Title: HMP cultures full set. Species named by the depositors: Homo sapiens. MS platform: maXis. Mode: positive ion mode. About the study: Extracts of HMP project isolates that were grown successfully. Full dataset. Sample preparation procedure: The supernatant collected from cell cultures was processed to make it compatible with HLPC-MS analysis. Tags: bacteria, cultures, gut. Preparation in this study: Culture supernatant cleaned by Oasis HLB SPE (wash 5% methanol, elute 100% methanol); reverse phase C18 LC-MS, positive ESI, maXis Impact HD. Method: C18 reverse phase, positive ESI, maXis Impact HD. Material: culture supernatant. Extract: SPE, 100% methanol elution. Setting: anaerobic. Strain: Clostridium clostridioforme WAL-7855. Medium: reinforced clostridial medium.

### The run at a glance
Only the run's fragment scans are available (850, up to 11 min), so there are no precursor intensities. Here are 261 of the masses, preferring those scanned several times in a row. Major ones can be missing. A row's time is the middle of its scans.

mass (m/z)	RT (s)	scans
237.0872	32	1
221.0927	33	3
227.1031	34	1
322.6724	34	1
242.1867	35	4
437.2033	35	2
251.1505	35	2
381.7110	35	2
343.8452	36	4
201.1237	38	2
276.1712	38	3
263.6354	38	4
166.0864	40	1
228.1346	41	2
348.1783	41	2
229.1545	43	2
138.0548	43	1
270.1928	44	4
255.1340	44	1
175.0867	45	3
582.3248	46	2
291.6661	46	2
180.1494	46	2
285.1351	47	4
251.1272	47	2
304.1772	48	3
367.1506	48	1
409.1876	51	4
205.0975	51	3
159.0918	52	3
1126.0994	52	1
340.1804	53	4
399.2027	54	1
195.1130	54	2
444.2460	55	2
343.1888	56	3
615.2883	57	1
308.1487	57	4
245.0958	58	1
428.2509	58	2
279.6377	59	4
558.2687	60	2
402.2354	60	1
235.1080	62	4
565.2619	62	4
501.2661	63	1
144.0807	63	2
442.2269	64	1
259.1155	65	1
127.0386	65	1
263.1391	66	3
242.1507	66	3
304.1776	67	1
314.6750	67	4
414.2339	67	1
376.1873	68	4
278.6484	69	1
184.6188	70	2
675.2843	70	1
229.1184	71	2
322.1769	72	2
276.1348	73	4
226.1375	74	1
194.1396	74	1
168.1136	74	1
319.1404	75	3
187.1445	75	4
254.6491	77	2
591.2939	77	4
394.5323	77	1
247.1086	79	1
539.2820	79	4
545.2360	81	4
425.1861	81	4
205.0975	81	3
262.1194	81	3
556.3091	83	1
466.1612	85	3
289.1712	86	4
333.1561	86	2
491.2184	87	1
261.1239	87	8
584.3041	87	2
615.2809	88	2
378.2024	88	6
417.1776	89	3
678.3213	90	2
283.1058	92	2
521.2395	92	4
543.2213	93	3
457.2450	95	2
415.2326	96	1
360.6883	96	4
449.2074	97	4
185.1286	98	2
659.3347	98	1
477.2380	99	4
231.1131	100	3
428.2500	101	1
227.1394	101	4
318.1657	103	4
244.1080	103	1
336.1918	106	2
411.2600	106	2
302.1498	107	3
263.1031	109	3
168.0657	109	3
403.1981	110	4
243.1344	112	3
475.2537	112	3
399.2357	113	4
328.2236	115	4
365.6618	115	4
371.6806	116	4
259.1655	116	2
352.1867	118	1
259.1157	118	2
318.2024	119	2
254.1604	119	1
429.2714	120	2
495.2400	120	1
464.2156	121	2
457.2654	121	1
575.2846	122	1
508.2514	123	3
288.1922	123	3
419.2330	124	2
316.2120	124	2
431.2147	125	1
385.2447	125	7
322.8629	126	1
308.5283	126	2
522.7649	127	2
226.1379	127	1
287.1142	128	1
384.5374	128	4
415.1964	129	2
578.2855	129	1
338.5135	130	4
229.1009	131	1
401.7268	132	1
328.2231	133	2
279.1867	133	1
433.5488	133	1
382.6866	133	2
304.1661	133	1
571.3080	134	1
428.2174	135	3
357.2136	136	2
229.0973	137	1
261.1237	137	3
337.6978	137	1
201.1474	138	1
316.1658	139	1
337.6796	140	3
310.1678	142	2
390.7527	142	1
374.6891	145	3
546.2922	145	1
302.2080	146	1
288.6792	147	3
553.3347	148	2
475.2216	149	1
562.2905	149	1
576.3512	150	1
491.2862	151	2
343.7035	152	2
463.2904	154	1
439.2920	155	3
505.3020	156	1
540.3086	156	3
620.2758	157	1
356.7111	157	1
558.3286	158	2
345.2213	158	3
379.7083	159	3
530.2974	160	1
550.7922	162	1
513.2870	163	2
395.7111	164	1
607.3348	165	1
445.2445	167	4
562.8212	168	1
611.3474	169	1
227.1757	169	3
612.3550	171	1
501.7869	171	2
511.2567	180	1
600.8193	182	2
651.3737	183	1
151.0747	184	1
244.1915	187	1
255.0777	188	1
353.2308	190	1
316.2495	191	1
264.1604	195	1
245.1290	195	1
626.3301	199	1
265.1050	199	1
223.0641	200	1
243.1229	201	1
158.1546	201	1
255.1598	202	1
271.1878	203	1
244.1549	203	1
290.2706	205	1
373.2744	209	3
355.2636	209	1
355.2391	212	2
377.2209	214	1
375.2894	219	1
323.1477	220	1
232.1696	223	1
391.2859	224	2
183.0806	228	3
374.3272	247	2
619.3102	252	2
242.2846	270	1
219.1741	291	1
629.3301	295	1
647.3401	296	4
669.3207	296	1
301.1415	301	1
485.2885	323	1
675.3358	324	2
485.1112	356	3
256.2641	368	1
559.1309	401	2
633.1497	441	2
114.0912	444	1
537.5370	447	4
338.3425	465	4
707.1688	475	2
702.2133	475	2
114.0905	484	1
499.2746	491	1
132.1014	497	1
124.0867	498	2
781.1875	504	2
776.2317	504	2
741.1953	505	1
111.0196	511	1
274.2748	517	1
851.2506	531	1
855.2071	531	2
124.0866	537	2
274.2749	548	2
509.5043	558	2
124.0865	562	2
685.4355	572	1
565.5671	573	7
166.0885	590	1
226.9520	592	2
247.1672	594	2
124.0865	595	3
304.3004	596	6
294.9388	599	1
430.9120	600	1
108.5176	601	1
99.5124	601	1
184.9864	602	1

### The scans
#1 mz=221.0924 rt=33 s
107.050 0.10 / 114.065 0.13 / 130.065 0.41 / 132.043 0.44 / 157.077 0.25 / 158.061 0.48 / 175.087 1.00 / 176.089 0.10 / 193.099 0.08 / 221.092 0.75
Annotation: Tentatively Oxindolylalanine, NC(CC1C(=O)Nc2ccccc21)C(=O)O (C11H12N2O3, [M+H]+). Confidence 0.60.
Peaks: 130.065 C9H8N+ loss of C2H5NO3; 132.043 C8H6NO+ loss of C3H7NO2; 158.061 C10H8NO+ loss of CH5NO2; 175.087 C10H11N2O+ loss of CH2O2; 221.092 C11H13N2O3+ precursor
Chance of each structure for C11H12N2O3 [M+H]+: Oxindolylalanine, NC(CC1C(=O)Nc2ccccc21)C(=O)O: 60%; O=C(O)C1CC2c3ccccc3NOC2N1: 4%; 2-(3-amino-2-oxo-3,4-dihydro-1H-quinolin-4-yl)acetic acid, NC1C(=O)Nc2ccccc2C1CC(=O)O: 4%; O=C(O)C1CC2(O)c3ccccc3NC2N1: 3%; none of these: 29%

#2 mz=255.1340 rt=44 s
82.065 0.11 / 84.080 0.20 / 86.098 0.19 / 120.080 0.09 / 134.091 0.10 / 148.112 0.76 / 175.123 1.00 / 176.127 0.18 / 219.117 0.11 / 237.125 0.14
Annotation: [M+H]+ of C12H18N2O4, probably pyrraline, NC(CCCCn1c(C=O)ccc1CO)C(=O)O. Confidence 0.82.
Peaks: 82.065 C5H8N+; 84.080 C5H10N+; 148.112 C10H14N+; 175.123 C11H15N2+ loss of CH4O4
Chance of each structure for C12H18N2O4 [M+H]+: pyrraline, NC(CCCCn1c(C=O)ccc1CO)C(=O)O: 82%; none of these: 18%

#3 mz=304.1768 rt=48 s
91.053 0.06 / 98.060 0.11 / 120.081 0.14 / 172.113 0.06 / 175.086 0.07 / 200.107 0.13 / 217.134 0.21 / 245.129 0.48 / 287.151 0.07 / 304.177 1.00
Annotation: Likely N=C(N)NCCCC1NC(=O)C(Cc2ccccc2)NC1=O or a close isomer (C15H21N5O2, [M+H]+). Confidence 0.74.
Peaks: 91.053 C7H7+; 98.060 C5H8NO+; 172.113 C12H14N+; 175.086 C10H11N2O+; 200.107 C13H14NO+; 217.134 C13H17N2O+ loss of C2H5N3O; 245.129 C14H17N2O2+ loss of CH5N3; 287.151 C15H19N4O2+ loss of NH3; 304.177 C15H22N5O2+ precursor

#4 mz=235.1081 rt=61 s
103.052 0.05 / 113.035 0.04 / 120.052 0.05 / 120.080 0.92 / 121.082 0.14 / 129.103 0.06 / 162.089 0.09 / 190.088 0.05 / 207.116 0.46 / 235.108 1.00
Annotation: [M+H]+ of C12H14N2O3; a weak lead is CYCLO(-PHE-SER), O=C1NC(Cc2ccccc2)C(=O)NC1CO or something close to it. A better scan would help confirm this. Confidence 0.58.
Peaks: 113.035 C4H5N2O2+; 235.108 C12H15N2O3+ precursor

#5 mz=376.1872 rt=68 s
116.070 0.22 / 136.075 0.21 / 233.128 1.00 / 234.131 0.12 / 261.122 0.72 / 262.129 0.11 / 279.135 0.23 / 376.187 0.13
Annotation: Likely Pro-Tyr-Pro, O=C(NC(Cc1ccc(O)cc1)C(=O)N1CCCC1C(=O)O)C1CCCN1 or a close isomer (C19H25N3O5, [M+H]+). Confidence 0.73.
Peaks: 116.070 C5H10NO2+; 136.075 C8H10NO+; 233.128 C13H17N2O2+; 261.122 C14H17N2O3+; 262.129 C14H18N2O3+•; 376.187 C19H26N3O5+ precursor

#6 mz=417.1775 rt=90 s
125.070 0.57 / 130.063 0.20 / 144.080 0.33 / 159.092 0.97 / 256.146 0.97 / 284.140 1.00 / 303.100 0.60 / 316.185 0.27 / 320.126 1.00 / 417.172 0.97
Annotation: Likely O=C(O)CC(NC(=O)C(Cc1c[nH]c2ccccc12)NC(=O)C1CCCN1)C(=O)O or a close isomer (C20H24N4O6, [M+H]+). Confidence 0.76.
Peaks: 125.070 C6H9N2O+; 144.080 C10H10N+; 159.092 C10H11N2+; 284.140 C16H18N3O2+; 303.100 C18H13N3O2+•; 417.172 C20H25N4O6+ precursor

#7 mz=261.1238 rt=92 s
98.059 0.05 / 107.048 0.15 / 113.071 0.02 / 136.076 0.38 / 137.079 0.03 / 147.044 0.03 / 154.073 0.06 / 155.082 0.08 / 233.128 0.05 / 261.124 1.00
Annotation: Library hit: cyclo(tyrosyl-prolyl); C14H16N2O3; [M+H]+; N1=C(O)C2CCCN2C(=O)C1Cc1ccc(O)cc1. Stereochemistry is not determined.
Peaks: 98.059 C5H8NO+; 107.048 C7H7O+ hydroxybenzyl; 113.071 C5H9N2O+; 136.076 C8H10NO+ tyrosine immonium; 147.044 C9H7O2+; 154.073 C7H10N2O2+•; 155.082 C7H11N2O2+ from *C1N=C(O)C2CCCN2C1=O; 233.128 C13H17N2O2+ loss of CO; 261.124 C14H17N2O3+ precursor

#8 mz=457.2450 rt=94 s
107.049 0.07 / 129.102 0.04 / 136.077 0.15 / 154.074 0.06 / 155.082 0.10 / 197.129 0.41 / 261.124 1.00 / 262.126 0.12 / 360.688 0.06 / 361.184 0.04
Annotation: [M+H]+ of C24H32N4O5; a weak lead is Mabetailiamide, CC(C)C1NC(=O)C2CCCN2C(=O)C(Cc2ccc(O)cc2)NC(=O)C2CCCN2C1=O or something close to it. Confidence 0.58.
Peaks: 107.049 C7H7O+; 129.102 C6H13N2O+; 155.082 C7H11N2O2+; 197.129 C10H17N2O2+; 261.124 C14H17N2O3+

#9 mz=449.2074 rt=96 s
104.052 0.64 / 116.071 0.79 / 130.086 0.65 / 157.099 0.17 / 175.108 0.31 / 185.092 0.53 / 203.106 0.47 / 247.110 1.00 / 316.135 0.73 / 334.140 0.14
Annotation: Likely CSCCC(NC(=O)C(NC(=O)C(N)C(C)O)C(C)O)C(=O)N1CCCC1C(=O)O or a close isomer (C18H32N4O7S, [M+H]+). Confidence 0.75.
Peaks: 104.052 C4H10NS+; 116.071 C5H10NO2+; 130.086 C6H12NO2+; 175.108 C7H15N2O3+; 185.092 C8H13N2O3+; 203.106 C13H15O2+; 247.110 C10H19N2O3S+

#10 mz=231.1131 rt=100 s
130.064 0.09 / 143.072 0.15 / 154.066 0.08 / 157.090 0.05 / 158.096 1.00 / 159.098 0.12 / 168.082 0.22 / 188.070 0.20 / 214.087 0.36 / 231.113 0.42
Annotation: Neutral formula C13H14N2O2 ([M+H]+); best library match Tetrahydroharman-3-carboxylic acid, SMILES CC1NC(C(=O)O)Cc2c1[nH]c1ccccc21.
Peaks: 130.064 C9H8N+ indolylmethyl (quinolinium); 143.072 C10H9N+•; 154.066 C11H8N+ loss of C2H7NO2; 158.096 C11H12N+ loss of C2H3NO2; 188.070 C11H10NO2+ loss of C2H5N; 214.087 C13H12NO2+ loss of NH3; 231.113 C13H15N2O2+ precursor

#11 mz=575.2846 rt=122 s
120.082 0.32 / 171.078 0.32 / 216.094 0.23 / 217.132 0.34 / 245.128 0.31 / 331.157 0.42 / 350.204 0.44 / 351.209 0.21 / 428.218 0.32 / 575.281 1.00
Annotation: [M+H]+ of C27H38N6O8; a weak lead is NC(=O)CCC(NC(=O)C1CCCN1C(=O)C1CCCN1C(=O)C(N)Cc1ccccc1)C(=O)NC(CO)C(=O)O or something close to it. Confidence 0.67. Likely class: Polypeptides. A better scan would help confirm this.
Peaks: 171.078 C10H9N3+•; 217.132 C13H17N2O+; 245.128 C14H17N2O2+; 331.157 C8H23N6O8+; 428.218 C23H30N3O5+; 575.281 C27H39N6O8+ precursor

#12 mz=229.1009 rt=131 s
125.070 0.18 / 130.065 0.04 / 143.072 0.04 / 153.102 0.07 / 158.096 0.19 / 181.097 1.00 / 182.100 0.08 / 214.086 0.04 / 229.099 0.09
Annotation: [M+H]+ of C10H16N2O2S; a weak lead is cyclo(methionylpropyl), CSCCC1NC(=O)C2CCCN2C1=O or something close to it. Confidence 0.63.
Peaks: 125.070 C6H9N2O+; 153.102 C8H13N2O+ loss of C2H4OS; 181.097 C9H13N2O2+ loss of CH4S; 229.099 C10H17N2O2S+ precursor

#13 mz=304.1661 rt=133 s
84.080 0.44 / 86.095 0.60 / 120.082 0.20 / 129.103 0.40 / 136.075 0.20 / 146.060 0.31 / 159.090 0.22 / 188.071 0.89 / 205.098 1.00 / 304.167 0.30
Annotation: [M+H]+ of C16H21N3O3; a weak lead is Val-trp, CC(C)C(N)C(=O)NC(Cc1c[nH]c2ccccc12)C(=O)O or something close to it. Confidence 0.58.
Peaks: 84.080 C5H10N+; 86.095 C5H12N+; 136.075 C8H10NO+; 146.060 C9H8NO+; 159.090 C10H11N2+; 188.071 C11H10NO2+; 205.098 C11H13N2O2+ loss of C5H9NO; 304.167 C16H22N3O3+ precursor

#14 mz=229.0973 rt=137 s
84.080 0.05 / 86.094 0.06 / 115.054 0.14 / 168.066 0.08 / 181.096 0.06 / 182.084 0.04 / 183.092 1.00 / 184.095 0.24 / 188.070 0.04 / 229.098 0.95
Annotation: [M+H]+ of C13H12N2O2, probably CC1=NC(C(=O)O)Cc2c1[nH]c1ccccc21. Confidence 0.70.
Peaks: 115.054 C9H7+; 183.092 C12H11N2+ loss of CH2O2; 188.070 C11H10NO2+ loss of C2H3N; 229.098 C13H13N2O2+ precursor
Chance of each structure for C13H12N2O2 [M+H]+: CC1=NC(C(=O)O)Cc2c1[nH]c1ccccc21: 70%; none of these: 30%

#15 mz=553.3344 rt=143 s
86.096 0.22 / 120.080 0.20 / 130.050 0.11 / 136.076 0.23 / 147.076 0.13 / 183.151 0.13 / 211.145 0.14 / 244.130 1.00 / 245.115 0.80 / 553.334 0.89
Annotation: [M+H]+ of C26H44N6O7; a weak lead is CC(C)CC(N)C(=O)N1CCCC1C(=O)NC(C(=O)N1CCCC1C(=O)NC(CCC(N)=O)C(=O)O)C(C)C or something close to it. Confidence 0.56.
Peaks: 86.096 C5H12N+; 130.050 C5H8NO3+; 136.076 C8H10NO+; 147.076 C5H11N2O3+; 211.145 C11H19N2O2+; 553.334 C26H45N6O7+ precursor

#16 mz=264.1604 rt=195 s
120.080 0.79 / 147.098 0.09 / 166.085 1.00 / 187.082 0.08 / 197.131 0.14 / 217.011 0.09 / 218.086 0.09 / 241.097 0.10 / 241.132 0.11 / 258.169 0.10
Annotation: Tentatively Phe-C6:0, CCCCCC(=O)NC(Cc1ccccc1)C(=O)O (C15H21NO3, [M+H]+). Confidence 0.54. Likely class: Carboxylic acids and derivatives.
Peaks: 166.085 C9H12NO2+ loss of C6H10O
Chance of each structure for C15H21NO3 [M+H]+: Phe-C6:0, CCCCCC(=O)NC(Cc1ccccc1)C(=O)O: 54%; 2-(4-methylpentanoylamino)-3-phenylpropanoic acid, CC(C)CCC(=O)NC(Cc1ccccc1)C(=O)O: 22%; none of these: 24%

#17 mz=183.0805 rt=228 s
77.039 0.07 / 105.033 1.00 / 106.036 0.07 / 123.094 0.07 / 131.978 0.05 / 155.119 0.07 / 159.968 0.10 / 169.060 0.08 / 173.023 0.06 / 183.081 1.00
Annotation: [M+H]+ of C13H10O, probably Benzophenone, O=C(c1ccccc1)c1ccccc1. A better scan would help confirm this. Confidence 0.87.
Peaks: 77.039 C6H5+ phenyl; 105.033 C7H5O+ benzoyl; 183.081 C13H11O+ precursor
Chance of each structure for C13H10O [M+H]+: Benzophenone, O=C(c1ccccc1)c1ccccc1: 87%; none of these: 13%

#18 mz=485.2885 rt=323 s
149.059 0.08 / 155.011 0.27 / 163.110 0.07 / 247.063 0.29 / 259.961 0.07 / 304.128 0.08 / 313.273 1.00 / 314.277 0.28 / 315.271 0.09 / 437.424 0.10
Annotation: Probably LPG 16:0, C22H45O9P, as [M+H]+. Confidence 0.75.
Peaks: 149.059 C9H9O2+; 155.011 C3H8O5P+; 163.110 C11H15O+; 313.273 C19H37O3+

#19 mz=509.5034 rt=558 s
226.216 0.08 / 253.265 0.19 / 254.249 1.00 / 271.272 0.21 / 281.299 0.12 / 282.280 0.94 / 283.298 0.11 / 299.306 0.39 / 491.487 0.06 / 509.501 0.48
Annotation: Likely N-[2-(tetradecanoylamino)ethyl]hexadecanamide, CCCCCCCCCCCCCCCC(=O)NCCNC(=O)CCCCCCCCCCCCC or a close isomer (C32H64N2O2, [M+H]+). Confidence 0.77.
Peaks: 226.216 C14H28NO+; 253.265 C16H33N2+; 254.249 C16H32NO+; 271.272 C16H35N2O+; 282.280 C18H36NO+; 283.298 C19H39O+; 299.306 C18H39N2O+; 509.501 C32H65N2O2+ precursor

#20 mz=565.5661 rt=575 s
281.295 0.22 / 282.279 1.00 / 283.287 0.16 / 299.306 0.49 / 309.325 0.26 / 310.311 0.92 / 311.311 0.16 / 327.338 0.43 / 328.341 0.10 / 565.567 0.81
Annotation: Likely N-[2-(hexadecanoylamino)ethyl]octadecanamide, CCCCCCCCCCCCCCCCCC(=O)NCCNC(=O)CCCCCCCCCCCCCCC or a close isomer (C36H72N2O2, [M+H]+). Confidence 0.73.
Peaks: 281.295 C18H37N2+; 282.279 C18H36NO+; 299.306 C18H39N2O+; 309.325 C20H41N2+; 310.311 C20H40NO+; 327.338 C20H43N2O+; 565.567 C36H73N2O2+ precursor

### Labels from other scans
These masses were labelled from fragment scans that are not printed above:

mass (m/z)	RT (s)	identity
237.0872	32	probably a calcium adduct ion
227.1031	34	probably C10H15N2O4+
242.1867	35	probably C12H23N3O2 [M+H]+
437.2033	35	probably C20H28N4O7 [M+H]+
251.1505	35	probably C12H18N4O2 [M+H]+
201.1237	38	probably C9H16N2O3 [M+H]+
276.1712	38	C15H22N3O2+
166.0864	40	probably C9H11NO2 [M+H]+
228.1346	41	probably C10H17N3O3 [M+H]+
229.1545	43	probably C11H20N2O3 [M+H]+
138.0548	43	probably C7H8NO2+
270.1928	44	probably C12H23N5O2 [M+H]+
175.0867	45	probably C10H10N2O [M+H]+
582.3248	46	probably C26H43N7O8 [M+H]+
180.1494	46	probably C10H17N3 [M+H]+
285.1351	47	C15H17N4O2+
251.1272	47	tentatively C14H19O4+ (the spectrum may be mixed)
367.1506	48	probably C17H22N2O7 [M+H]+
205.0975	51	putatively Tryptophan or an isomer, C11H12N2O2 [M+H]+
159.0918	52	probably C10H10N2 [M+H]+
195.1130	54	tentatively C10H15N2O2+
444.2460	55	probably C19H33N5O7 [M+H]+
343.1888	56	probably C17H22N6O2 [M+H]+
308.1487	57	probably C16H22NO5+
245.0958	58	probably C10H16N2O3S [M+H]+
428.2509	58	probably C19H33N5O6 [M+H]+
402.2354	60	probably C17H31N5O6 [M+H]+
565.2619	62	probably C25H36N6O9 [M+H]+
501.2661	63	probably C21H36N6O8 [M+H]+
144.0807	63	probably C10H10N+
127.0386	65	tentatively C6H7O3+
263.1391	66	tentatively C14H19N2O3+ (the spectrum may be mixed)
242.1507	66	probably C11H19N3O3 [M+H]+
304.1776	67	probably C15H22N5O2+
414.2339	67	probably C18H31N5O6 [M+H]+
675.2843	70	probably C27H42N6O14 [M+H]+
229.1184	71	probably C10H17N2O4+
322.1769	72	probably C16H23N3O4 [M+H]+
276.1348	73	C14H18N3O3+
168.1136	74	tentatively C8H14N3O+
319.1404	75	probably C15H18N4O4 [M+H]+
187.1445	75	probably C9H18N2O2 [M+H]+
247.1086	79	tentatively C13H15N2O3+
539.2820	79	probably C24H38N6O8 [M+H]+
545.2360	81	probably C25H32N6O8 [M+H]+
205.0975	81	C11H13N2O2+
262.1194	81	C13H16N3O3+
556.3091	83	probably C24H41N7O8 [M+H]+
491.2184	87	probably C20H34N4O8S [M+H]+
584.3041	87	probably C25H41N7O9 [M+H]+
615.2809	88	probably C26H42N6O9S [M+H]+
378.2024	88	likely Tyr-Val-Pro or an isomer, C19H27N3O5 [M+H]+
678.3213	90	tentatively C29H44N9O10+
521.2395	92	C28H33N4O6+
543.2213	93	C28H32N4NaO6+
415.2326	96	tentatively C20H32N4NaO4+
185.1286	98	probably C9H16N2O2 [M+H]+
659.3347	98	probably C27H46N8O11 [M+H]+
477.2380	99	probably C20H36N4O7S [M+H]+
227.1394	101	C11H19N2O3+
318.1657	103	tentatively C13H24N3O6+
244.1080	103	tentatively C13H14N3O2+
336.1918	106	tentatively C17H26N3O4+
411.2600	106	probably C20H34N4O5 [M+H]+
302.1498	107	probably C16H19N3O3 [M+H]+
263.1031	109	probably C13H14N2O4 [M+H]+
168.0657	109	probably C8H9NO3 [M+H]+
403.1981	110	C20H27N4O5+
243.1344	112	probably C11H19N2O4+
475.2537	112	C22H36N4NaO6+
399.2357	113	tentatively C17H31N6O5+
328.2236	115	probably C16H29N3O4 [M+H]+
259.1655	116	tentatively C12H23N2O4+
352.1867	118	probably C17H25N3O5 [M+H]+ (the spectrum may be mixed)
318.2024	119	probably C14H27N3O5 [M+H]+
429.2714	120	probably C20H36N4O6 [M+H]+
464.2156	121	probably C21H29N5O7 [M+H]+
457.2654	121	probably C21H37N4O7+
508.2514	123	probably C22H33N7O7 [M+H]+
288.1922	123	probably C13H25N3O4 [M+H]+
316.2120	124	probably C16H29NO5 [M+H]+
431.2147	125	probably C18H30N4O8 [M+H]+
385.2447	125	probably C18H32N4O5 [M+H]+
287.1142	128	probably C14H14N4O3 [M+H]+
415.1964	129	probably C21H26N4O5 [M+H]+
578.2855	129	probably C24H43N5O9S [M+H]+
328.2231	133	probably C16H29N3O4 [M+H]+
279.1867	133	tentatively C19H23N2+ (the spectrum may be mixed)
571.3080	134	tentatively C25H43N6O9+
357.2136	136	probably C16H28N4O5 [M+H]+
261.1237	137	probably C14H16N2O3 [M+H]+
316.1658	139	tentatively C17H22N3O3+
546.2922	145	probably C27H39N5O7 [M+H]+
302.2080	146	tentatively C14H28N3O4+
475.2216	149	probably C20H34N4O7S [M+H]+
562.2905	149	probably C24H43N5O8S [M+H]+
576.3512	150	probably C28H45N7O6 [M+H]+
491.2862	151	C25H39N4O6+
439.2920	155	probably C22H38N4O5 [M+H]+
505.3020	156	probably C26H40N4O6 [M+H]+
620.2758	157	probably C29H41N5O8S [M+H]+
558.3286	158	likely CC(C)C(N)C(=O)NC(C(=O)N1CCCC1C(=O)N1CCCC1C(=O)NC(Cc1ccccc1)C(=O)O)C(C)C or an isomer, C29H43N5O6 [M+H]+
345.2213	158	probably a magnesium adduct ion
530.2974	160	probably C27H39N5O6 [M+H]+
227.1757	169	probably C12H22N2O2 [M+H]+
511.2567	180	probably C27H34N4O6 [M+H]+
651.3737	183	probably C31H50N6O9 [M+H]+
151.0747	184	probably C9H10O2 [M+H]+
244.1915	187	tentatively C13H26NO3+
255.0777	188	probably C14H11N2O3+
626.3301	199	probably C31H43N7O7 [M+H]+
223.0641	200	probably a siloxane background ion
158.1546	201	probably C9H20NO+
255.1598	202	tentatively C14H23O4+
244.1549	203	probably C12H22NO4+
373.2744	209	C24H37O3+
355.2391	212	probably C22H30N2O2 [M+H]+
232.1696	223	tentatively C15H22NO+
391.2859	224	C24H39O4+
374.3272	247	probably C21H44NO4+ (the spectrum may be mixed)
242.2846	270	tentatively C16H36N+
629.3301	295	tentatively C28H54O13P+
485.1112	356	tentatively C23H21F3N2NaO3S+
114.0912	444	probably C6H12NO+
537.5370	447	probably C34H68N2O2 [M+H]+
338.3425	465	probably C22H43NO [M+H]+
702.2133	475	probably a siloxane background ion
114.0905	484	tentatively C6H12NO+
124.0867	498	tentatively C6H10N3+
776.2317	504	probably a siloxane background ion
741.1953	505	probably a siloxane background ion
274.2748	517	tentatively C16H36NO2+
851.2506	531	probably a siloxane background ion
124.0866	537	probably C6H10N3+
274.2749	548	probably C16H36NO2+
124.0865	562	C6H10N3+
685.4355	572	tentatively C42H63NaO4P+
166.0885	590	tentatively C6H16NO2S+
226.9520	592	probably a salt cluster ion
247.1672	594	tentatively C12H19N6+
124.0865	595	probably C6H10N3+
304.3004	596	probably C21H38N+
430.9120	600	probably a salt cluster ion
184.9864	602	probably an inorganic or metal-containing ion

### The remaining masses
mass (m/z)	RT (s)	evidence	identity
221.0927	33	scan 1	tentatively Oxindolylalanine, C11H12N2O3 [M+H]+
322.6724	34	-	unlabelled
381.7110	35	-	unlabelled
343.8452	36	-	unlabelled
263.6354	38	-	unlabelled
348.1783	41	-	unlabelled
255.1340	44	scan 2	likely pyrraline, C12H18N2O4 [M+H]+
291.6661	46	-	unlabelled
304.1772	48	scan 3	likely N=C(N)NCCCC1NC(=O)C(Cc2ccccc2)NC1=O or an isomer, C15H21N5O2 [M+H]+
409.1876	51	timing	probably [2M+H]+ of the molecule that gives 205.0975 (putatively Tryptophan or an isomer)
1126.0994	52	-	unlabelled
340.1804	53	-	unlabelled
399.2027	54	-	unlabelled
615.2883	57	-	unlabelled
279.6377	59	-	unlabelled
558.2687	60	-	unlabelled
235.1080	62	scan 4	tentatively CYCLO(-PHE-SER) or an isomer, C12H14N2O3 [M+H]+
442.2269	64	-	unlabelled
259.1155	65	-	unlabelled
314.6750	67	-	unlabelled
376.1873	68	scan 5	likely Pro-Tyr-Pro or an isomer, C19H25N3O5 [M+H]+
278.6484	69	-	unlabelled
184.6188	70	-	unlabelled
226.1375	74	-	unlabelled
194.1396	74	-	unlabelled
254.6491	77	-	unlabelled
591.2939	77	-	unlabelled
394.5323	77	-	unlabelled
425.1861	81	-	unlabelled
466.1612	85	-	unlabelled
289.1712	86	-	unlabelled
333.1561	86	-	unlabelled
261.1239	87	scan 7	putatively cyclo(tyrosyl-prolyl), C14H16N2O3 [M+H]+
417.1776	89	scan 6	likely O=C(O)CC(NC(=O)C(Cc1c[nH]c2ccccc12)NC(=O)C1CCCN1)C(=O)O or an isomer, C20H24N4O6 [M+H]+
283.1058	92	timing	probably [M+Na]+ of the molecule that gives 261.1239 (putatively cyclo(tyrosyl-prolyl))
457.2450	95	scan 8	tentatively Mabetailiamide or an isomer, C24H32N4O5 [M+H]+
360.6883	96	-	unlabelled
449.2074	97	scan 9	likely CSCCC(NC(=O)C(NC(=O)C(N)C(C)O)C(C)O)C(=O)N1CCCC1C(=O)O or an isomer, C18H32N4O7S [M+H]+
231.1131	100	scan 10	putatively Tetrahydroharman-3-carboxylic acid, C13H14N2O2 [M+H]+
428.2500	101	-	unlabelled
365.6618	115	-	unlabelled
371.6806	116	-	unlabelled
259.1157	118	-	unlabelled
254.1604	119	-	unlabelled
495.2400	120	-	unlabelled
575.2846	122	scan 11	tentatively NC(=O)CCC(NC(=O)C1CCCN1C(=O)C1CCCN1C(=O)C(N)Cc1ccccc1)C(=O)NC(CO)C(=O)O or an isomer, C27H38N6O8 [M+H]+
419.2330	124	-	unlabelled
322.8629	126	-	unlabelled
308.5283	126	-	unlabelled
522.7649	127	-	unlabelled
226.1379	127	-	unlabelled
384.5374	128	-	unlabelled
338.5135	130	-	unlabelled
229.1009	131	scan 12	tentatively cyclo(methionylpropyl) or an isomer, C10H16N2O2S [M+H]+
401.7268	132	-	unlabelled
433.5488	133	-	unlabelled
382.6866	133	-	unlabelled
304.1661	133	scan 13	tentatively Val-trp or an isomer, C16H21N3O3 [M+H]+
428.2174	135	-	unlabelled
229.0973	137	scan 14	likely CC1=NC(C(=O)O)Cc2c1[nH]c1ccccc21, C13H12N2O2 [M+H]+
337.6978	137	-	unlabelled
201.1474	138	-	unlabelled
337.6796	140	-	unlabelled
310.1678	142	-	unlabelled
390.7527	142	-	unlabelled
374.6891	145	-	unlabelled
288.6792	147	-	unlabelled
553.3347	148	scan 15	tentatively CC(C)CC(N)C(=O)N1CCCC1C(=O)NC(C(=O)N1CCCC1C(=O)NC(CCC(N)=O)C(=O)O)C(C)C or an isomer, C26H44N6O7 [M+H]+
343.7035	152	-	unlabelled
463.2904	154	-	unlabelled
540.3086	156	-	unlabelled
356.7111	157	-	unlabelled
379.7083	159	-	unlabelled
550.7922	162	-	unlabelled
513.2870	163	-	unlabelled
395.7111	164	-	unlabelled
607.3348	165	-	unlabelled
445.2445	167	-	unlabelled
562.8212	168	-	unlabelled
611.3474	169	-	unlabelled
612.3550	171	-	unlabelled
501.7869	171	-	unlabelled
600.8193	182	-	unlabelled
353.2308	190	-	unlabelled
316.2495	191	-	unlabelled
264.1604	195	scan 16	tentatively Phe-C6:0, C15H21NO3 [M+H]+
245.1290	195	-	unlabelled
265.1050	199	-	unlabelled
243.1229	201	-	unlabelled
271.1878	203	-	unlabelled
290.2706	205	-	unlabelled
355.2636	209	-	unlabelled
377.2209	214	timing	probably [M+Na]+ of the molecule that gives 355.2391 (C22H30N2O2)
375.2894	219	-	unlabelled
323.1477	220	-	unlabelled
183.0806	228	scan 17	likely Benzophenone, C13H10O [M+H]+, usually a lab contaminant
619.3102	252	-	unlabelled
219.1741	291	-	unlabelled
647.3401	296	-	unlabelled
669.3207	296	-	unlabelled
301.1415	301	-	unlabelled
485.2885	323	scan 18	likely LPG 16:0, C22H45O9P [M+H]+
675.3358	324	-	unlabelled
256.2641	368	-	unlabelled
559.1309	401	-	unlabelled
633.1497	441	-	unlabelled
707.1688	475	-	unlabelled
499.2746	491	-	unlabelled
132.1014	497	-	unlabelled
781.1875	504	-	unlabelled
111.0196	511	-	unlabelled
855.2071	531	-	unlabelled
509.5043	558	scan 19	likely N-[2-(tetradecanoylamino)ethyl]hexadecanamide or an isomer, C32H64N2O2 [M+H]+, usually a lab contaminant
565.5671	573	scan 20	likely N-[2-(hexadecanoylamino)ethyl]octadecanamide or an isomer, C36H72N2O2 [M+H]+, usually a lab contaminant
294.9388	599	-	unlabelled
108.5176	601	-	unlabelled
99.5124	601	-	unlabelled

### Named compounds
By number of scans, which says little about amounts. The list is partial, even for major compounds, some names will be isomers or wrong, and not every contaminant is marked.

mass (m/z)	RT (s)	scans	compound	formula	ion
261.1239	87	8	putatively cyclo(tyrosyl-prolyl)	C14H16N2O3	[M+H]+
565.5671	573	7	likely N-[2-(hexadecanoylamino)ethyl]octadecanamide or an isomer, usually a lab contaminant	C36H72N2O2	[M+H]+
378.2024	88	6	likely Tyr-Val-Pro or an isomer	C19H27N3O5	[M+H]+
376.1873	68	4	likely Pro-Tyr-Pro or an isomer	C19H25N3O5	[M+H]+
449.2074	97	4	likely CSCCC(NC(=O)C(NC(=O)C(N)C(C)O)C(C)O)C(=O)N1CCCC1C(=O)O or an isomer	C18H32N4O7S	[M+H]+
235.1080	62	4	tentatively CYCLO(-PHE-SER) or an isomer	C12H14N2O3	[M+H]+
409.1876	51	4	putatively Tryptophan or an isomer	C11H12N2O2	probably [2M+H]+
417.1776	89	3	likely O=C(O)CC(NC(=O)C(Cc1c[nH]c2ccccc12)NC(=O)C1CCCN1)C(=O)O or an isomer	C20H24N4O6	[M+H]+
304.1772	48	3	likely N=C(N)NCCCC1NC(=O)C(Cc2ccccc2)NC1=O or an isomer	C15H21N5O2	[M+H]+
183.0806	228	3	likely Benzophenone, usually a lab contaminant	C13H10O	[M+H]+
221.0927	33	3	tentatively Oxindolylalanine	C11H12N2O3	[M+H]+
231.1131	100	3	putatively Tetrahydroharman-3-carboxylic acid	C13H14N2O2	[M+H]+
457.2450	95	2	tentatively Mabetailiamide or an isomer	C24H32N4O5	[M+H]+
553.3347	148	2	tentatively CC(C)CC(N)C(=O)N1CCCC1C(=O)NC(C(=O)N1CCCC1C(=O)NC(CCC(N)=O)C(=O)O)C(C)C or an isomer	C26H44N6O7	[M+H]+
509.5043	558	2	likely N-[2-(tetradecanoylamino)ethyl]hexadecanamide or an isomer, usually a lab contaminant	C32H64N2O2	[M+H]+
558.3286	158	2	likely CC(C)C(N)C(=O)NC(C(=O)N1CCCC1C(=O)N1CCCC1C(=O)NC(Cc1ccccc1)C(=O)O)C(C)C or an isomer	C29H43N5O6	[M+H]+
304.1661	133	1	tentatively Val-trp or an isomer	C16H21N3O3	[M+H]+
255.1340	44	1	likely pyrraline	C12H18N2O4	[M+H]+
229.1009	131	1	tentatively cyclo(methionylpropyl) or an isomer	C10H16N2O2S	[M+H]+
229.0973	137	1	likely CC1=NC(C(=O)O)Cc2c1[nH]c1ccccc21	C13H12N2O2	[M+H]+
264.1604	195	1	tentatively Phe-C6:0	C15H21NO3	[M+H]+
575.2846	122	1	tentatively NC(=O)CCC(NC(=O)C1CCCN1C(=O)C1CCCN1C(=O)C(N)Cc1ccccc1)C(=O)NC(CO)C(=O)O or an isomer	C27H38N6O8	[M+H]+
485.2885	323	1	likely LPG 16:0	C22H45O9P	[M+H]+